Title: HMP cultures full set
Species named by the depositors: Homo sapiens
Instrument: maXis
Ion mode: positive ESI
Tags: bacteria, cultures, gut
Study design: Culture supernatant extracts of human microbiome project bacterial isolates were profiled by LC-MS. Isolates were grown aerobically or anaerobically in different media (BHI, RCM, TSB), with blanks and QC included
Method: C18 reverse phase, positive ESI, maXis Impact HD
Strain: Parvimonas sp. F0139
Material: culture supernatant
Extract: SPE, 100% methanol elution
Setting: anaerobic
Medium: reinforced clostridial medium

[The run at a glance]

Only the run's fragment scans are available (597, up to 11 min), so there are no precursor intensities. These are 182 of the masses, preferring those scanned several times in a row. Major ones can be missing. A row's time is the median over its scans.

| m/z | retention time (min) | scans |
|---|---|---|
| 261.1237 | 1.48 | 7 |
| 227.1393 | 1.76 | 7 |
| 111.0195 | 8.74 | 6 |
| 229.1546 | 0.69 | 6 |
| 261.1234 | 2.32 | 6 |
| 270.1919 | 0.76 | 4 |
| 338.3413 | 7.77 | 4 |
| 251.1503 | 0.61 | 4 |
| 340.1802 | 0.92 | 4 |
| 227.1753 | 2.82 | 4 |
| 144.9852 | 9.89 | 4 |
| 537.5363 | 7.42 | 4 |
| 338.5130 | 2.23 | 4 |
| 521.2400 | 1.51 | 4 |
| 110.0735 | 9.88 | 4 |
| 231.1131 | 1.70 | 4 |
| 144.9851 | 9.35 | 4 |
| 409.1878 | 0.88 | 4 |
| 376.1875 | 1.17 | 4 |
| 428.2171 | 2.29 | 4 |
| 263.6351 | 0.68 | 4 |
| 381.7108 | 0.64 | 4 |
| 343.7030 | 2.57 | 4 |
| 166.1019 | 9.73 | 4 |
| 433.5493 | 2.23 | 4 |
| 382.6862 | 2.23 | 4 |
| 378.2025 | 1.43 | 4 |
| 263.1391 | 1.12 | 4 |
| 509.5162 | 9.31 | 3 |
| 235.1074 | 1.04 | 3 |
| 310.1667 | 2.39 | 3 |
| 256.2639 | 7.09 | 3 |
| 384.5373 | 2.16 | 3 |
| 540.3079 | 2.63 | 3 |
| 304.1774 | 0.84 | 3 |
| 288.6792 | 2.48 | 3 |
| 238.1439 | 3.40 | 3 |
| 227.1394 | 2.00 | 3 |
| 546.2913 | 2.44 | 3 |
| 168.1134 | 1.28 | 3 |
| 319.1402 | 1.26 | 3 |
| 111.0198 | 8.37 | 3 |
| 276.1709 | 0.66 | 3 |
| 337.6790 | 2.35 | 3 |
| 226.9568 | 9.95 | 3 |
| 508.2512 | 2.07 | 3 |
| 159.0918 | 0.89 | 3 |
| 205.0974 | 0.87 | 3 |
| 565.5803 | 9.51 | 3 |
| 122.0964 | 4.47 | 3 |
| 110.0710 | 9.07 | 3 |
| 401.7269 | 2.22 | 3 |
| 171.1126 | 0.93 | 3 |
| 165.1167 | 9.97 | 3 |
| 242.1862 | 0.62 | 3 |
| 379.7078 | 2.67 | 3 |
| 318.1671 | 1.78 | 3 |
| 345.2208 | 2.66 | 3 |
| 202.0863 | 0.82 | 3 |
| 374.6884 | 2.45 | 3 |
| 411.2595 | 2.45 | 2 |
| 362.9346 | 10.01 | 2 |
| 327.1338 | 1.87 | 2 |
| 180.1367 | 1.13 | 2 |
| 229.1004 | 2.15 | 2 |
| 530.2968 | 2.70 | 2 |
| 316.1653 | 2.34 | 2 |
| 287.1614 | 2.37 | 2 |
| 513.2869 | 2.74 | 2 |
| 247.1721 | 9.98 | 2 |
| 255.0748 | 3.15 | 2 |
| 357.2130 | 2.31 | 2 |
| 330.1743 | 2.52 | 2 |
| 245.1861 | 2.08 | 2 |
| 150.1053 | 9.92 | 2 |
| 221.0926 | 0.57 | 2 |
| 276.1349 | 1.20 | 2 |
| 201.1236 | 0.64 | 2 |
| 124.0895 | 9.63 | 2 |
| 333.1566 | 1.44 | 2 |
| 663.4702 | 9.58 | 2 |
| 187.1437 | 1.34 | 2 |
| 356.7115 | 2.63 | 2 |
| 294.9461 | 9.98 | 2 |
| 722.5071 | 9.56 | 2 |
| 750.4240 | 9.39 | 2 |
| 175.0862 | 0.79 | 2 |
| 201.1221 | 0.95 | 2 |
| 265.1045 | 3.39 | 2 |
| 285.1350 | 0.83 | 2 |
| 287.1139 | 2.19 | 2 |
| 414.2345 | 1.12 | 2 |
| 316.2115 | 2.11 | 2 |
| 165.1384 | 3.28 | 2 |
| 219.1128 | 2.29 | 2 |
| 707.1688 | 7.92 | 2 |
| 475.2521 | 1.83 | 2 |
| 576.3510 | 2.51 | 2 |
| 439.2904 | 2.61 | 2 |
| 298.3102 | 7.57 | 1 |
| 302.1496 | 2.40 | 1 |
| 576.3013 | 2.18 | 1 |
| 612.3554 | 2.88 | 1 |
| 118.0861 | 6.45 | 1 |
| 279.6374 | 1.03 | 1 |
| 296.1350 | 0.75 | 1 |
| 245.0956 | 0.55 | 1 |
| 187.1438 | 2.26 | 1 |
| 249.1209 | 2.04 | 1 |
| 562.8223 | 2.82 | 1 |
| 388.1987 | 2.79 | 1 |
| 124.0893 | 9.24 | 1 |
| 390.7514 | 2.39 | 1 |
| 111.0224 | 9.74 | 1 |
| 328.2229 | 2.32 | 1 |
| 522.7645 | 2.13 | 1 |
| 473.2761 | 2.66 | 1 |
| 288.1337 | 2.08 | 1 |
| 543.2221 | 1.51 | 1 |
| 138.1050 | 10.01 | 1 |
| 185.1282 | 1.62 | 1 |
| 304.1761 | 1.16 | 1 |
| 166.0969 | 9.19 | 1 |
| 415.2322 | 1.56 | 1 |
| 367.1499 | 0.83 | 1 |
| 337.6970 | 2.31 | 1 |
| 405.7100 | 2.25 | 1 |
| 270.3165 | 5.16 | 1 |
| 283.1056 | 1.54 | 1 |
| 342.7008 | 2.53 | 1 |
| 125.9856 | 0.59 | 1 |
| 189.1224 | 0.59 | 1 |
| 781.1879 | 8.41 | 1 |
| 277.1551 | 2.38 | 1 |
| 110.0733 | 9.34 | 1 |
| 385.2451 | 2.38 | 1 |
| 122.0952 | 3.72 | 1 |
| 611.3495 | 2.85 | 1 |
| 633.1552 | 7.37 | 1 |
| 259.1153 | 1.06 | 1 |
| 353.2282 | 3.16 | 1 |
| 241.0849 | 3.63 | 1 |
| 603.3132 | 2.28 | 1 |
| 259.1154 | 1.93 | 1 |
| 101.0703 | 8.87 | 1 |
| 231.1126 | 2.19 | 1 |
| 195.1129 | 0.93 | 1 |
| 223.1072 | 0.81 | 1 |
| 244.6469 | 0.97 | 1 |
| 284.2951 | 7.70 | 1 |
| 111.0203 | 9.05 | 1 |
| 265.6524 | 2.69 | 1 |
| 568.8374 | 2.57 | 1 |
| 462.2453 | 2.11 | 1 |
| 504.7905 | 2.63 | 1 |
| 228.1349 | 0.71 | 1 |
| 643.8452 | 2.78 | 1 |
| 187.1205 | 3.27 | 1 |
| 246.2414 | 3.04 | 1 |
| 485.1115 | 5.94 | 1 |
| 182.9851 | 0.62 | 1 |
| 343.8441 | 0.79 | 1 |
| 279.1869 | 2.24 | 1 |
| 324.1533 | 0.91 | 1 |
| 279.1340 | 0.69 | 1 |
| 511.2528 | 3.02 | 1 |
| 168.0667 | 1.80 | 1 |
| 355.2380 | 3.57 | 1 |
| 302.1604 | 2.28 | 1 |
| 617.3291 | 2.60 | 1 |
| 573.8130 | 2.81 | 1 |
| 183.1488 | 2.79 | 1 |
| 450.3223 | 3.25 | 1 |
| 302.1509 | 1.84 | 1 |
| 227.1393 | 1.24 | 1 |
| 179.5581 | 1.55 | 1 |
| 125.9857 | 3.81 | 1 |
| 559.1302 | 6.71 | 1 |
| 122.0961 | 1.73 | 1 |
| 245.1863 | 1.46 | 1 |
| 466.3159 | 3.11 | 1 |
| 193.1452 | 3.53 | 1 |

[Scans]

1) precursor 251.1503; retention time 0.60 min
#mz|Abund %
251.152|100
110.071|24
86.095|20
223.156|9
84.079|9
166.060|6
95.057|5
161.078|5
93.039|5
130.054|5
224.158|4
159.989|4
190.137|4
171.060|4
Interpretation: Ion C12H19N4O2+, likely [M+H]+ of C12H18N4O2; structure open.

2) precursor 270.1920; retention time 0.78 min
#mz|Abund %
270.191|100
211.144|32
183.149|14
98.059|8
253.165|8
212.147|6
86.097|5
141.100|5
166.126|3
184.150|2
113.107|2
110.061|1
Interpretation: Ion C12H24N5O2+, likely [M+H]+ of C12H23N5O2; structure open. (p = 0.95).
Fragment ions:
86.097 = C5H12N+
98.059 = C5H8NO+
110.061 = C6H8NO+
113.107 = C6H13N2+
183.149 = C10H19N2O+ (loss of C2H5N3O)
211.144 = C11H19N2O2+ (loss of CH5N3)
253.165 = C12H21N4O2+ (loss of NH3)
270.191 = precursor
Structure candidates for C12H23N5O2 [M+H]+, most likely first:
cyclo(L-Leu-Arg), CC(C)CC1NC(=O)C(CCCNC(=N)N)NC1=O (44%)
CCC(C)C1NC(=O)C(CCCNC(=N)N)NC1=O (in silico) (7%)
none of these (49%)

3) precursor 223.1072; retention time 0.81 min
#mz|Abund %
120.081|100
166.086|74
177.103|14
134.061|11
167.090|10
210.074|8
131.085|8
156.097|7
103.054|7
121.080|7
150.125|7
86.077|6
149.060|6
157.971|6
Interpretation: [M+H]+ of C11H14N2O3; probably Glycyl-phenylalanine, NCC(=O)NC(Cc1ccccc1)C(=O)O or a near isomer. (p = 0.87). Likely class: Carboxylic acids and derivatives. A better scan would help confirm this.
Fragment ions:
103.054 = C8H7+
120.081 = C8H10N+
131.085 = C10H11+ (loss of CH4N2O3)
149.060 = C9H9O2+ (loss of C2H6N2O)
166.086 = C9H12NO2+ (loss of C2H3NO)
177.103 = C10H13N2O+ (loss of CH2O2)

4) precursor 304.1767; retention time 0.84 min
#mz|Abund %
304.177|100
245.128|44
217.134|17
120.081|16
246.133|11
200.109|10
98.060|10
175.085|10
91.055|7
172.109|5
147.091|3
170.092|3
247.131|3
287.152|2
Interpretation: [M+H]+ of C15H21N5O2; probably N=C(N)NCCCC1NC(=O)C(Cc2ccccc2)NC1=O or a near isomer. (p = 0.77). Likely class: Carboxylic acids and derivatives.
Fragment ions:
91.055 = C7H7+
98.060 = C5H8NO+
120.081 = C8H10N+
147.091 = C9H11N2+
170.092 = C7H12N3O2+
172.109 = C7H14N3O2+
175.085 = C10H11N2O+
217.134 = C13H17N2O+ (loss of C2H5N3O)
245.128 = C14H17N2O2+ (loss of CH5N3)
304.177 = precursor

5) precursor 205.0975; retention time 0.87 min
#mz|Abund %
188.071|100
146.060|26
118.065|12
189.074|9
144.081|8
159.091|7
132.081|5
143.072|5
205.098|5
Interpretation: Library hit: Tryptophan; C11H12N2O2; [M+H]+; NC(Cc1c[nH]c2ccccc12)C(=O)O. The spectrum does not separate it from O=C(O)CNCc1c[nH]c2ccccc12.
Fragment ions:
118.065 = C8H8N+ (loss of C3H5NO2)
132.081 = C9H10N+ (loss of C2H3NO2)
144.081 = C10H10N+ (loss of CH3NO2)
146.060 = C9H8NO+ (loss of C2H5NO)
159.091 = C10H11N2+ (loss of CH2O2)
188.071 = C11H10NO2+ (loss of NH3)
205.098 = precursor

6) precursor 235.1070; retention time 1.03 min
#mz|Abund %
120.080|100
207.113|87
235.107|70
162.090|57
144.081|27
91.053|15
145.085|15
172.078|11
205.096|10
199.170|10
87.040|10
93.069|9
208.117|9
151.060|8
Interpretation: Ion C12H15N2O3+, likely [M+H]+ of C12H14N2O3; structure open. (p = 0.84).
Fragment ions:
91.053 = C7H7+
93.069 = C7H9+
120.080 = C8H10N+
144.081 = C10H10N+ (loss of C2H5NO3)
162.090 = C10H12NO+ (loss of C2H3NO2)
205.096 = C11H13N2O2+ (loss of CH2O)
207.113 = C11H15N2O2+ (loss of CO)
235.107 = precursor
Structure candidates, most likely first:
CYCLO(-PHE-SER), O=C1NC(Cc2ccccc2)C(=O)NC1CO as [M+H]+ (43%)
Ser-phe, NC(CO)C(=O)NC(Cc1ccccc1)C(=O)O as [M+H-H2O]+ (3%)
none of these (54%)

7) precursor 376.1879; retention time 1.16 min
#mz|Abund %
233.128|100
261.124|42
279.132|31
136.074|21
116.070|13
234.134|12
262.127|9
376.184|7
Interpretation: [M+H]+ of C19H25N3O5; probably Pro-Tyr-Pro, O=C(NC(Cc1ccc(O)cc1)C(=O)N1CCCC1C(=O)O)C1CCCN1 or a near isomer. (p = 0.72).
Fragment ions:
116.070 = C5H10NO2+
136.074 = C8H10NO+
233.128 = C13H17N2O2+
261.124 = C14H17N2O3+
279.132 = C14H19N2O4+ (loss of C5H7NO)
376.184 = precursor

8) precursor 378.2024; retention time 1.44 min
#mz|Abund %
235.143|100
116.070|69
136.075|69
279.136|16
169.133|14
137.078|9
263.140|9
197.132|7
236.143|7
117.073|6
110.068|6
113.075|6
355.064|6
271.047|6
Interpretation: Ion C19H28N3O5+, likely [M+H]+ of C19H27N3O5; structure open. (p = 0.94).
Fragment ions:
116.070 = C5H10NO2+
136.075 = C8H10NO+
169.133 = C9H17N2O+
197.132 = C15H17+
235.143 = C13H19N2O2+
236.143 = C17H18N+
279.136 = C17H17N3O+•
Structure candidates for C19H27N3O5 [M+H]+, most likely first:
Tyr-Val-Pro, CC(C)C(NC(=O)C(N)Cc1ccc(O)cc1)C(=O)N1CCCC1C(=O)O (47%)
Val-Tyr-Pro, CC(C)C(N)C(=O)NC(Cc1ccc(O)cc1)C(=O)N1CCCC1C(=O)O (12%)
none of these (41%)

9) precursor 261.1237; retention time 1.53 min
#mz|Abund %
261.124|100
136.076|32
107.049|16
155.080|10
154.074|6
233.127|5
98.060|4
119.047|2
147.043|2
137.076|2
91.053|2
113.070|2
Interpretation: Tentative: cyclo(tyrosyl-prolyl) (C14H16N2O3, [M+H]+), O=C1C(Cc2ccc(O)cc2)N=C(O)C2CCCN12, or a close isomer.
Fragment ions:
91.053 = C7H7+
98.060 = C5H8NO+
107.049 = C7H7O+
113.070 = C5H9N2O+
136.076 = C8H10NO+
147.043 = C9H7O2+
154.074 = C7H10N2O2+•
155.080 = C7H11N2O2+
233.127 = C13H17N2O2+ (loss of CO)
261.124 = precursor

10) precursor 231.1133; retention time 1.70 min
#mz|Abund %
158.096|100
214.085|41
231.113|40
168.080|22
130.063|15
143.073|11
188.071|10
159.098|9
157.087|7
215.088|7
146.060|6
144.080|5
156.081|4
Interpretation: C13H14N2O2, seen as [M+H]+. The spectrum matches Tetrahydroharman-3-carboxylic acid, CC1NC(C(=O)O)Cc2c1[nH]c1ccccc21 (MSI level 2).
Fragment ions:
143.073 = C10H9N+•
144.080 = C10H10N+ (loss of C3H5NO2)
146.060 = C9H8NO+ (loss of C4H7NO)
158.096 = C11H12N+ (loss of C2H3NO2)
168.080 = C12H10N+ (loss of CH5NO2)
188.071 = C11H10NO2+ (loss of C2H5N)
214.085 = C13H12NO2+ (loss of NH3)
231.113 = precursor

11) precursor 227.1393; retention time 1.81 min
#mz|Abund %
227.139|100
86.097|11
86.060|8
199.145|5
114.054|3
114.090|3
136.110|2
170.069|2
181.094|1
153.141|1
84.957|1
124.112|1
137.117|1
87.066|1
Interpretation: C11H18N2O3, [M+H]+: cyclo(L-Leu-L-4-Hyp) or an isomer (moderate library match). CC(C)CC1NC(=O)C2CC(O)CN2C1=O.
Fragment ions:
86.060 = C4H8NO+
86.097 = C5H12N+
114.054 = C5H8NO2+
114.090 = C6H12NO+
199.145 = C10H19N2O2+ (loss of CO)
227.139 = precursor

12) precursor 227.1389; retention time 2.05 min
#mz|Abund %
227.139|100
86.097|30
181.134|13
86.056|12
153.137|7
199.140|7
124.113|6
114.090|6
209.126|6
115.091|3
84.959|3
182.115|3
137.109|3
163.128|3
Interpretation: Ion C11H19N2O3+, likely [M+H]+ of C11H18N2O3; structure open. A better scan would help confirm this. (p = 0.78).
Fragment ions:
86.097 = C5H12N+
114.090 = C6H12NO+
153.137 = C9H17N2+ (loss of C2H2O3)
181.134 = C10H17N2O+ (loss of CH2O2)
227.139 = precursor
Structure candidates for C11H18N2O3 [M+H]+, most likely first:
cyclo(2-Hydroxy-Pro-Leu), CC(C)CC1NC(=O)C2(O)CCCN2C1=O (5%)
CC(C)CC1N=C(O)C2CCC(O)N2C1=O (4%)
cyclo(L-Leu-L-4-Hyp), CC(C)CC1NC(=O)C2CC(O)CN2C1=O (3%)
none of these (88%)

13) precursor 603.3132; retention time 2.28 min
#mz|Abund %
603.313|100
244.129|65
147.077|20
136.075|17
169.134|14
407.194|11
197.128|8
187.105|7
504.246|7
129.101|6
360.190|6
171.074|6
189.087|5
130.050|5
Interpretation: [M+H]+ of C29H42N6O8; probably CC(C)C(N)C(=O)N1CCCC1C(=O)NC(Cc1ccc(O)cc1)C(=O)N1CCCC1C(=O)NC(CCC(N)=O)C(=O)O or a near isomer. (p = 0.74).
Fragment ions:
129.101 = C6H13N2O+
130.050 = C5H8NO3+
136.075 = C8H10NO+
147.077 = C5H11N2O3+
169.134 = C9H17N2O+
197.128 = C10H17N2O2+
244.129 = C10H18N3O4+
360.190 = C19H26N3O4+
504.246 = C24H34N5O7+ (loss of C5H9NO)
603.313 = precursor

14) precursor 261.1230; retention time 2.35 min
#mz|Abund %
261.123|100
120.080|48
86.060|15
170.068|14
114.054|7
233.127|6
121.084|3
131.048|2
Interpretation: Tentative: cyclo(Phe-4-Hyp) (C14H16N2O3, [M+H]+), O=C1NC(Cc2ccccc2)C(=O)N2CC(O)CC12, or a close isomer.
Fragment ions:
114.054 = C5H8NO2+
120.080 = C8H10N+
131.048 = C9H7O+
170.068 = C7H10N2O3+•
233.127 = C13H17N2O2+ (loss of CO)
261.123 = precursor

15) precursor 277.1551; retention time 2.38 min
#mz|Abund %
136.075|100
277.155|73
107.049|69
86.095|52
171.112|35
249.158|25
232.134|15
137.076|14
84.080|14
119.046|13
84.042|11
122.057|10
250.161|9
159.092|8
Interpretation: [M+H]+ of C15H20N2O3; probably Cyclo(Tyr-Leu), CC(C)CC1NC(=O)C(Cc2ccc(O)cc2)NC1=O or a near isomer. (p = 0.87). Likely class: Carboxylic acids and derivatives.
Fragment ions:
84.080 = C5H10N+
107.049 = C7H7O+
136.075 = C8H10NO+
159.092 = C10H11N2+
171.112 = C8H15N2O2+
232.134 = C14H18NO2+ (loss of CH3NO)
249.158 = C14H21N2O2+ (loss of CO)
277.155 = precursor

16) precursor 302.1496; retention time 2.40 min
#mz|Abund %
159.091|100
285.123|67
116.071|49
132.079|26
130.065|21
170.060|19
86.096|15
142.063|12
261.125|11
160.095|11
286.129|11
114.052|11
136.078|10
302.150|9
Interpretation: [M+H]+ of C16H19N3O3; probably trp-pro, NC(Cc1c[nH]c2ccccc12)C(=O)N1CCCC1C(=O)O or a near isomer. (p = 0.79).
Fragment ions:
86.096 = C5H12N+
116.071 = C5H10NO2+
130.065 = C9H8N+
159.091 = C10H11N2+
170.060 = C11H8NO+
261.125 = C14H17N2O3+ (loss of C2H3N)
285.123 = C16H17N2O3+ (loss of NH3)
302.150 = precursor

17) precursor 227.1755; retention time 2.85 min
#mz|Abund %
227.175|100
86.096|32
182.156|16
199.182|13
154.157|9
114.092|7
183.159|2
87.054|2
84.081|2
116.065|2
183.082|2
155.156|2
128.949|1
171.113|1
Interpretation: Ion C12H23N2O2+, likely [M+H]+ of C12H22N2O2; structure open. A better scan would help confirm this. (p = 0.92).
Fragment ions:
84.081 = C5H10N+
86.096 = C5H12N+
87.054 = C3H7N2O+
114.092 = C6H12NO+
154.157 = C10H20N+ (loss of C2H3NO2)
171.113 = C8H15N2O2+ (loss of C4H8)
227.175 = precursor
Structure candidates for C12H22N2O2 [M+H]+, most likely first:
Cyclo(L-leucyl-leucyl), CC(C)CC1NC(=O)C(CC(C)C)NC1=O (27%)
Cyclo-(Leu-Ile), CCC(C)C1N=C(O)C(CC(C)C)N=C1O (6%)
cyclo(L-isoleucyl-isoleucyl), CCC(C)C1NC(=O)C(C(C)CC)NC1=O (6%)
3,3,6,6-tetraethylpiperazine-2,5-dione, CCC1(CC)NC(=O)C(CC)(CC)NC1=O (4%)
none of these (57%)

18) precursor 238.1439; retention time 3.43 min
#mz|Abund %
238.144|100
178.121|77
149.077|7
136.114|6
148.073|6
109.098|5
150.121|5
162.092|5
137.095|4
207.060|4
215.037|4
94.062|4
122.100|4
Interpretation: Ion C13H20NO3+, likely [M+H]+ of C13H19NO3; structure open. A better scan would help confirm this. (p = 0.83).
Fragment ions:
137.095 = C9H13O+
162.092 = C10H12NO+ (loss of C3H8O2)
178.121 = C11H16NO+ (loss of C2H4O2)
238.144 = precursor

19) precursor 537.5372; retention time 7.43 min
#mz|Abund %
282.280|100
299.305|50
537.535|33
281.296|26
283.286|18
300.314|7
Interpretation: Tentatively N-[2-(hexadecanoylamino)ethyl]hexadecanamide, CCCCCCCCCCCCCCCC(=O)NCCNC(=O)CCCCCCCCCCCCCCC or a related isomer (C34H68N2O2, [M+H]+). (p = 0.66).
Fragment ions:
281.296 = C18H37N2+
282.280 = C18H36NO+
299.305 = C18H39N2O+
537.535 = precursor

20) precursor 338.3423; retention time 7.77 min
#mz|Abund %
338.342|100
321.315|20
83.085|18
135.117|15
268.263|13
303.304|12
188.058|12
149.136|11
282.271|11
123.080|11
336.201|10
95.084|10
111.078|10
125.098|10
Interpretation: Likely the lipid FA 22:1 amide (C22H43NO, [M+H]+).

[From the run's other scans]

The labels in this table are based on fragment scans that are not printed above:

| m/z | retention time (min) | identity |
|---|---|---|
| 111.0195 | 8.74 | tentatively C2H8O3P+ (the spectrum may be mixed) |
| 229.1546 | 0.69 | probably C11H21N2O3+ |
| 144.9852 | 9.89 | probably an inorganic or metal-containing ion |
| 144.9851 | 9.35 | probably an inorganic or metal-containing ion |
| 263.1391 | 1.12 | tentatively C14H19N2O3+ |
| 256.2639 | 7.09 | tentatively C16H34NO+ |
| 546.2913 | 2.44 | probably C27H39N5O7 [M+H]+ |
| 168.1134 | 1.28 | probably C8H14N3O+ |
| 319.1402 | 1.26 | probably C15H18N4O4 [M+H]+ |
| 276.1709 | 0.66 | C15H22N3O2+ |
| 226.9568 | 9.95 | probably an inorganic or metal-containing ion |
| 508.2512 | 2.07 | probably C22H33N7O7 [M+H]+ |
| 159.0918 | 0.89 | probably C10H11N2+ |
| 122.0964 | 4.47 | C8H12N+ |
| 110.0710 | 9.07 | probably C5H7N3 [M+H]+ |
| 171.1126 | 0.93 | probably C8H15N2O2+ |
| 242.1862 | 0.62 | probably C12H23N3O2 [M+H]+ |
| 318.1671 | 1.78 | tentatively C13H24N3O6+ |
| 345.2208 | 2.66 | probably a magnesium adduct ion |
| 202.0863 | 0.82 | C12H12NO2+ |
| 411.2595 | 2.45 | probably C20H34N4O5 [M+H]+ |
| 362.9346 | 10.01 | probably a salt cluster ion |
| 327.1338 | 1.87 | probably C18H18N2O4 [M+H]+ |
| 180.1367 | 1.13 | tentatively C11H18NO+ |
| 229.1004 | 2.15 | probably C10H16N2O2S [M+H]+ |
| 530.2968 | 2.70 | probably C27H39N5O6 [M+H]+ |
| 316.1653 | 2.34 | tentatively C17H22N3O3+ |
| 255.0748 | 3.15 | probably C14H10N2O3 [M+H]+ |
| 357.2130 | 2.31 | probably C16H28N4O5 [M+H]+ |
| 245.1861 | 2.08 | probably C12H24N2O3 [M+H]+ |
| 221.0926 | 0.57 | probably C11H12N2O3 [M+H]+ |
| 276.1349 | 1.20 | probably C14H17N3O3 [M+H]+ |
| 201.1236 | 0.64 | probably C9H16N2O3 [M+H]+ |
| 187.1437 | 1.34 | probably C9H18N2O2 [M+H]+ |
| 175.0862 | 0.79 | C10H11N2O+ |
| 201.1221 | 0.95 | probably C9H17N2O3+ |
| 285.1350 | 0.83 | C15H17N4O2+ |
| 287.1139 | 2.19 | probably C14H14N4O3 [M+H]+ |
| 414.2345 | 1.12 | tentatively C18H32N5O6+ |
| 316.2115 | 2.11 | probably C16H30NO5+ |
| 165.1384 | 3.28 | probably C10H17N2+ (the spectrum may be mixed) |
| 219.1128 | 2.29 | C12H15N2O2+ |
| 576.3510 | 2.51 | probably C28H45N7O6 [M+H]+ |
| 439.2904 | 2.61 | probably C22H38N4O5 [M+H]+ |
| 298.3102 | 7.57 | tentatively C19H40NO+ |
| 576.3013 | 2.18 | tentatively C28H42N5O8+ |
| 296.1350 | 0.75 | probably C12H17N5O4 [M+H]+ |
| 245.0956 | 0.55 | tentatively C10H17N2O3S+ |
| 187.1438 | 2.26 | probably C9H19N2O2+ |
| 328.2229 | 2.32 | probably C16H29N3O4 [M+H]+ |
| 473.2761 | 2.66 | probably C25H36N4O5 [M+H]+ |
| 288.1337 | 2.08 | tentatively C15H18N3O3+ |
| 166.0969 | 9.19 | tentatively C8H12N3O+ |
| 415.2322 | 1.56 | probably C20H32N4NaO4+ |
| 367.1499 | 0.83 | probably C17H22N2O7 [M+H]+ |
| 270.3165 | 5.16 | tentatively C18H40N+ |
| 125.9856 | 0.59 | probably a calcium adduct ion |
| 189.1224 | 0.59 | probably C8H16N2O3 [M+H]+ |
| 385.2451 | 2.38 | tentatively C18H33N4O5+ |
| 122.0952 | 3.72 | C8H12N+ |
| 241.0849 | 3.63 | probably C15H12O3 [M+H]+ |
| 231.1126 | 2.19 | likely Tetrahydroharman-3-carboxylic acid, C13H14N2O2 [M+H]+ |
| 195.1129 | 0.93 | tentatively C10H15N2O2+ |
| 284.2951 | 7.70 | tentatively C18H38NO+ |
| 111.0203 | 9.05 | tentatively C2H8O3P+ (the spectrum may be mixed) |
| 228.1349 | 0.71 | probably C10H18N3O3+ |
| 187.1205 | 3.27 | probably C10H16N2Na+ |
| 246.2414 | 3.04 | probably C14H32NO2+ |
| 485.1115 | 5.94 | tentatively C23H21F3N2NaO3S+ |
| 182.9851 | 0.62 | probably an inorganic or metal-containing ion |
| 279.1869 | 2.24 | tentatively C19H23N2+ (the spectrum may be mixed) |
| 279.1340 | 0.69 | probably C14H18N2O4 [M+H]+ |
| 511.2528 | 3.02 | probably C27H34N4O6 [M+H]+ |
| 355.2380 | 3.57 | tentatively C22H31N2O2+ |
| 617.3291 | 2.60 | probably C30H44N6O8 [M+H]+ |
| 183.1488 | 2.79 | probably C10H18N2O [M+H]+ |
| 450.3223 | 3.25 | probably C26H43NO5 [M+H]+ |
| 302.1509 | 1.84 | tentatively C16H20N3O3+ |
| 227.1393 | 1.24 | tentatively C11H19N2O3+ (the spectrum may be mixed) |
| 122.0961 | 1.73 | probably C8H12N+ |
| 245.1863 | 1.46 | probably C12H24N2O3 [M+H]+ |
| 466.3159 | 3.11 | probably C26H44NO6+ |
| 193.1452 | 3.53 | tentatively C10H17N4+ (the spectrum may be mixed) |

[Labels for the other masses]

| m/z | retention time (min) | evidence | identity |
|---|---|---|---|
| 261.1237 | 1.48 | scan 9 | tentatively cyclo(tyrosyl-prolyl) or an isomer, C14H16N2O3 [M+H]+ |
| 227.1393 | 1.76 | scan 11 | tentatively cyclo(L-Leu-L-4-Hyp) or an isomer, C11H18N2O3 [M+H]+ |
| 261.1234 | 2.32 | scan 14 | tentatively cyclo(Phe-4-Hyp) or an isomer, C14H16N2O3 [M+H]+ |
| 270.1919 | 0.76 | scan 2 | probably C12H23N5O2 [M+H]+ |
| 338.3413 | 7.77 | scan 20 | likely FA 22:1 amide, C22H43NO [M+H]+, usually a lab contaminant |
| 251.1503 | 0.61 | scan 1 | probably C12H18N4O2 [M+H]+ |
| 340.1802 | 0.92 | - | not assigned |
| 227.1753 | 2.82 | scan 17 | probably C12H22N2O2 [M+H]+ |
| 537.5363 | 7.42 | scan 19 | tentatively N-[2-(hexadecanoylamino)ethyl]hexadecanamide or an isomer, C34H68N2O2 [M+H]+, usually a lab contaminant |
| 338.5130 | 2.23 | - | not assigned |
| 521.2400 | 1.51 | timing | probably [2M+H]+ of the molecule that gives 261.1237 (tentatively cyclo(tyrosyl-prolyl) or an isomer) |
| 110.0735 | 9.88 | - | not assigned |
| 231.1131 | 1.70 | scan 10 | putatively Tetrahydroharman-3-carboxylic acid, C13H14N2O2 [M+H]+ |
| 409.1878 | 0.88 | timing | probably [2M+H]+ of the molecule that gives 205.0974 (putatively Tryptophan or an isomer) |
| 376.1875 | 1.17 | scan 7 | likely Pro-Tyr-Pro or an isomer, C19H25N3O5 [M+H]+ |
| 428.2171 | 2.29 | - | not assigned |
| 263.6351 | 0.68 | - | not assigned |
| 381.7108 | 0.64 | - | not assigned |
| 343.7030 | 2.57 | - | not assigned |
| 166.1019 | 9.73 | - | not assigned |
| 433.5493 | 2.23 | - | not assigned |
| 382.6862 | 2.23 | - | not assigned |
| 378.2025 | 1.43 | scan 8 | probably C19H27N3O5 [M+H]+ |
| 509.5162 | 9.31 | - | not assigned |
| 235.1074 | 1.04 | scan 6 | probably C12H14N2O3 [M+H]+ |
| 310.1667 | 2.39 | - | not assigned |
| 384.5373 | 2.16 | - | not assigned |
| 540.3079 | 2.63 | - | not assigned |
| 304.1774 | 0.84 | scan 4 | likely N=C(N)NCCCC1NC(=O)C(Cc2ccccc2)NC1=O or an isomer, C15H21N5O2 [M+H]+ |
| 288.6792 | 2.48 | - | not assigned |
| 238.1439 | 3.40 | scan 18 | probably C13H19NO3 [M+H]+ |
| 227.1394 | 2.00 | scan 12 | probably C11H18N2O3 [M+H]+ |
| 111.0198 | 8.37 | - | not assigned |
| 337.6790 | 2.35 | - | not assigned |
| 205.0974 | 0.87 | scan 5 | putatively Tryptophan or an isomer, C11H12N2O2 [M+H]+ |
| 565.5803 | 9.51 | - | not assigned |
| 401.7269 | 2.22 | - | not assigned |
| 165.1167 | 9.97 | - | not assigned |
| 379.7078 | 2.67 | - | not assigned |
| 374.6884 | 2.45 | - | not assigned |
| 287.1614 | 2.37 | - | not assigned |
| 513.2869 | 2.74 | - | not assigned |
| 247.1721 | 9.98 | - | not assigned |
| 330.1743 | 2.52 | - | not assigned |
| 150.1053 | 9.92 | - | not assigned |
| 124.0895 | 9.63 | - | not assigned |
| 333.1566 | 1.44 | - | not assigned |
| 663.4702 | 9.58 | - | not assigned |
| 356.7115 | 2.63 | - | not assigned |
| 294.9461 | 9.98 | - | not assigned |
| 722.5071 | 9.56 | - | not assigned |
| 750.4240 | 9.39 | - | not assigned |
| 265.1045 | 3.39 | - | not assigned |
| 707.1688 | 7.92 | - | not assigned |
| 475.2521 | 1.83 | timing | probably [2M+Na]+ of the molecule that gives 227.1393 (tentatively cyclo(L-Leu-L-4-Hyp) or an isomer) |
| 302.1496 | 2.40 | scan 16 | likely trp-pro or an isomer, C16H19N3O3 [M+H]+ |
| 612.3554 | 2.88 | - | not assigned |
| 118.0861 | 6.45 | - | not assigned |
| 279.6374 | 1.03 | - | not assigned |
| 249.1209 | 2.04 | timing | probably [M+Na]+ of the molecule that gives 227.1394 (C11H18N2O3) |
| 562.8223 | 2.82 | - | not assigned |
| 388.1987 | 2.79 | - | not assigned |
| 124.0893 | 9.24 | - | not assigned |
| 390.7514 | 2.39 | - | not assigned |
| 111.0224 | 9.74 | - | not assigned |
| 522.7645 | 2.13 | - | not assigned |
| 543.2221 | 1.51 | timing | probably [2M+Na]+ of the molecule that gives 261.1237 (tentatively cyclo(tyrosyl-prolyl) or an isomer) |
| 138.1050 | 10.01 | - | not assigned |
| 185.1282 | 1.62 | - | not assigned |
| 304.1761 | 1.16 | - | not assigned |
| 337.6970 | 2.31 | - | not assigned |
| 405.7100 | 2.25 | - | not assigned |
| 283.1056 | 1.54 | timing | probably [M+Na]+ of the molecule that gives 261.1237 (tentatively cyclo(tyrosyl-prolyl) or an isomer) |
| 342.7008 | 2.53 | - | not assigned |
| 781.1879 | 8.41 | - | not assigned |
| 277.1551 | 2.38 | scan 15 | likely Cyclo(Tyr-Leu) or an isomer, C15H20N2O3 [M+H]+ |
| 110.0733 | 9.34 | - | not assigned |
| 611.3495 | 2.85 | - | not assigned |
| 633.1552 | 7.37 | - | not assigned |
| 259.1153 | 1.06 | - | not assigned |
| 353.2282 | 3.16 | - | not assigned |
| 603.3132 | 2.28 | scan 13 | likely CC(C)C(N)C(=O)N1CCCC1C(=O)NC(Cc1ccc(O)cc1)C(=O)N1CCCC1C(=O)NC(CCC(N)=O)C(=O)O or an isomer, C29H42N6O8 [M+H]+ |
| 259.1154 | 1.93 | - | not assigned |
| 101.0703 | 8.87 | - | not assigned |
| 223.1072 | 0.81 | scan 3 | likely Glycyl-phenylalanine or an isomer, C11H14N2O3 [M+H]+ |
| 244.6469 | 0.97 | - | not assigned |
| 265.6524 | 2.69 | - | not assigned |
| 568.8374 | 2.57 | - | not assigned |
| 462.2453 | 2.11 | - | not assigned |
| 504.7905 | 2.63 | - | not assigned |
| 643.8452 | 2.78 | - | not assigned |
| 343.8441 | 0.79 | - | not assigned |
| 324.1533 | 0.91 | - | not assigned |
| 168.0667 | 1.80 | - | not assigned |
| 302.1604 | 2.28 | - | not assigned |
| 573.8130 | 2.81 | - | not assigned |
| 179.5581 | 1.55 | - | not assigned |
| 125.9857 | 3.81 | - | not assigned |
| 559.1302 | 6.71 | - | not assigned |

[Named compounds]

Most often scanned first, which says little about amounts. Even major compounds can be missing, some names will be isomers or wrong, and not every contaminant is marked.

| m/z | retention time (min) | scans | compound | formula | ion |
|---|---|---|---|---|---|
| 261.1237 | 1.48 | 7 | tentatively cyclo(tyrosyl-prolyl) or an isomer | C14H16N2O3 | [M+H]+ |
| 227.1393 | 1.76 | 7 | tentatively cyclo(L-Leu-L-4-Hyp) or an isomer | C11H18N2O3 | [M+H]+ |
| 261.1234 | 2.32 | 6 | tentatively cyclo(Phe-4-Hyp) or an isomer | C14H16N2O3 | [M+H]+ |
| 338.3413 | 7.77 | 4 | likely FA 22:1 amide, usually a lab contaminant | C22H43NO | [M+H]+ |
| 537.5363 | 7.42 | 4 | tentatively N-[2-(hexadecanoylamino)ethyl]hexadecanamide or an isomer, usually a lab contaminant | C34H68N2O2 | [M+H]+ |
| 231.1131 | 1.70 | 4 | putatively Tetrahydroharman-3-carboxylic acid | C13H14N2O2 | [M+H]+ |
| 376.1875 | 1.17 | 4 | likely Pro-Tyr-Pro or an isomer | C19H25N3O5 | [M+H]+ |
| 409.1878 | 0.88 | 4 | putatively Tryptophan or an isomer | C11H12N2O2 | probably [2M+H]+ |
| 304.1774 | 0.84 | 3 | likely N=C(N)NCCCC1NC(=O)C(Cc2ccccc2)NC1=O or an isomer | C15H21N5O2 | [M+H]+ |
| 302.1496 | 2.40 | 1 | likely trp-pro or an isomer | C16H19N3O3 | [M+H]+ |
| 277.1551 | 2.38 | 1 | likely Cyclo(Tyr-Leu) or an isomer | C15H20N2O3 | [M+H]+ |
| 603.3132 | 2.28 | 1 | likely CC(C)C(N)C(=O)N1CCCC1C(=O)NC(Cc1ccc(O)cc1)C(=O)N1CCCC1C(=O)NC(CCC(N)=O)C(=O)O or an isomer | C29H42N6O8 | [M+H]+ |
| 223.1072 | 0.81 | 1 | likely Glycyl-phenylalanine or an isomer | C11H14N2O3 | [M+H]+ |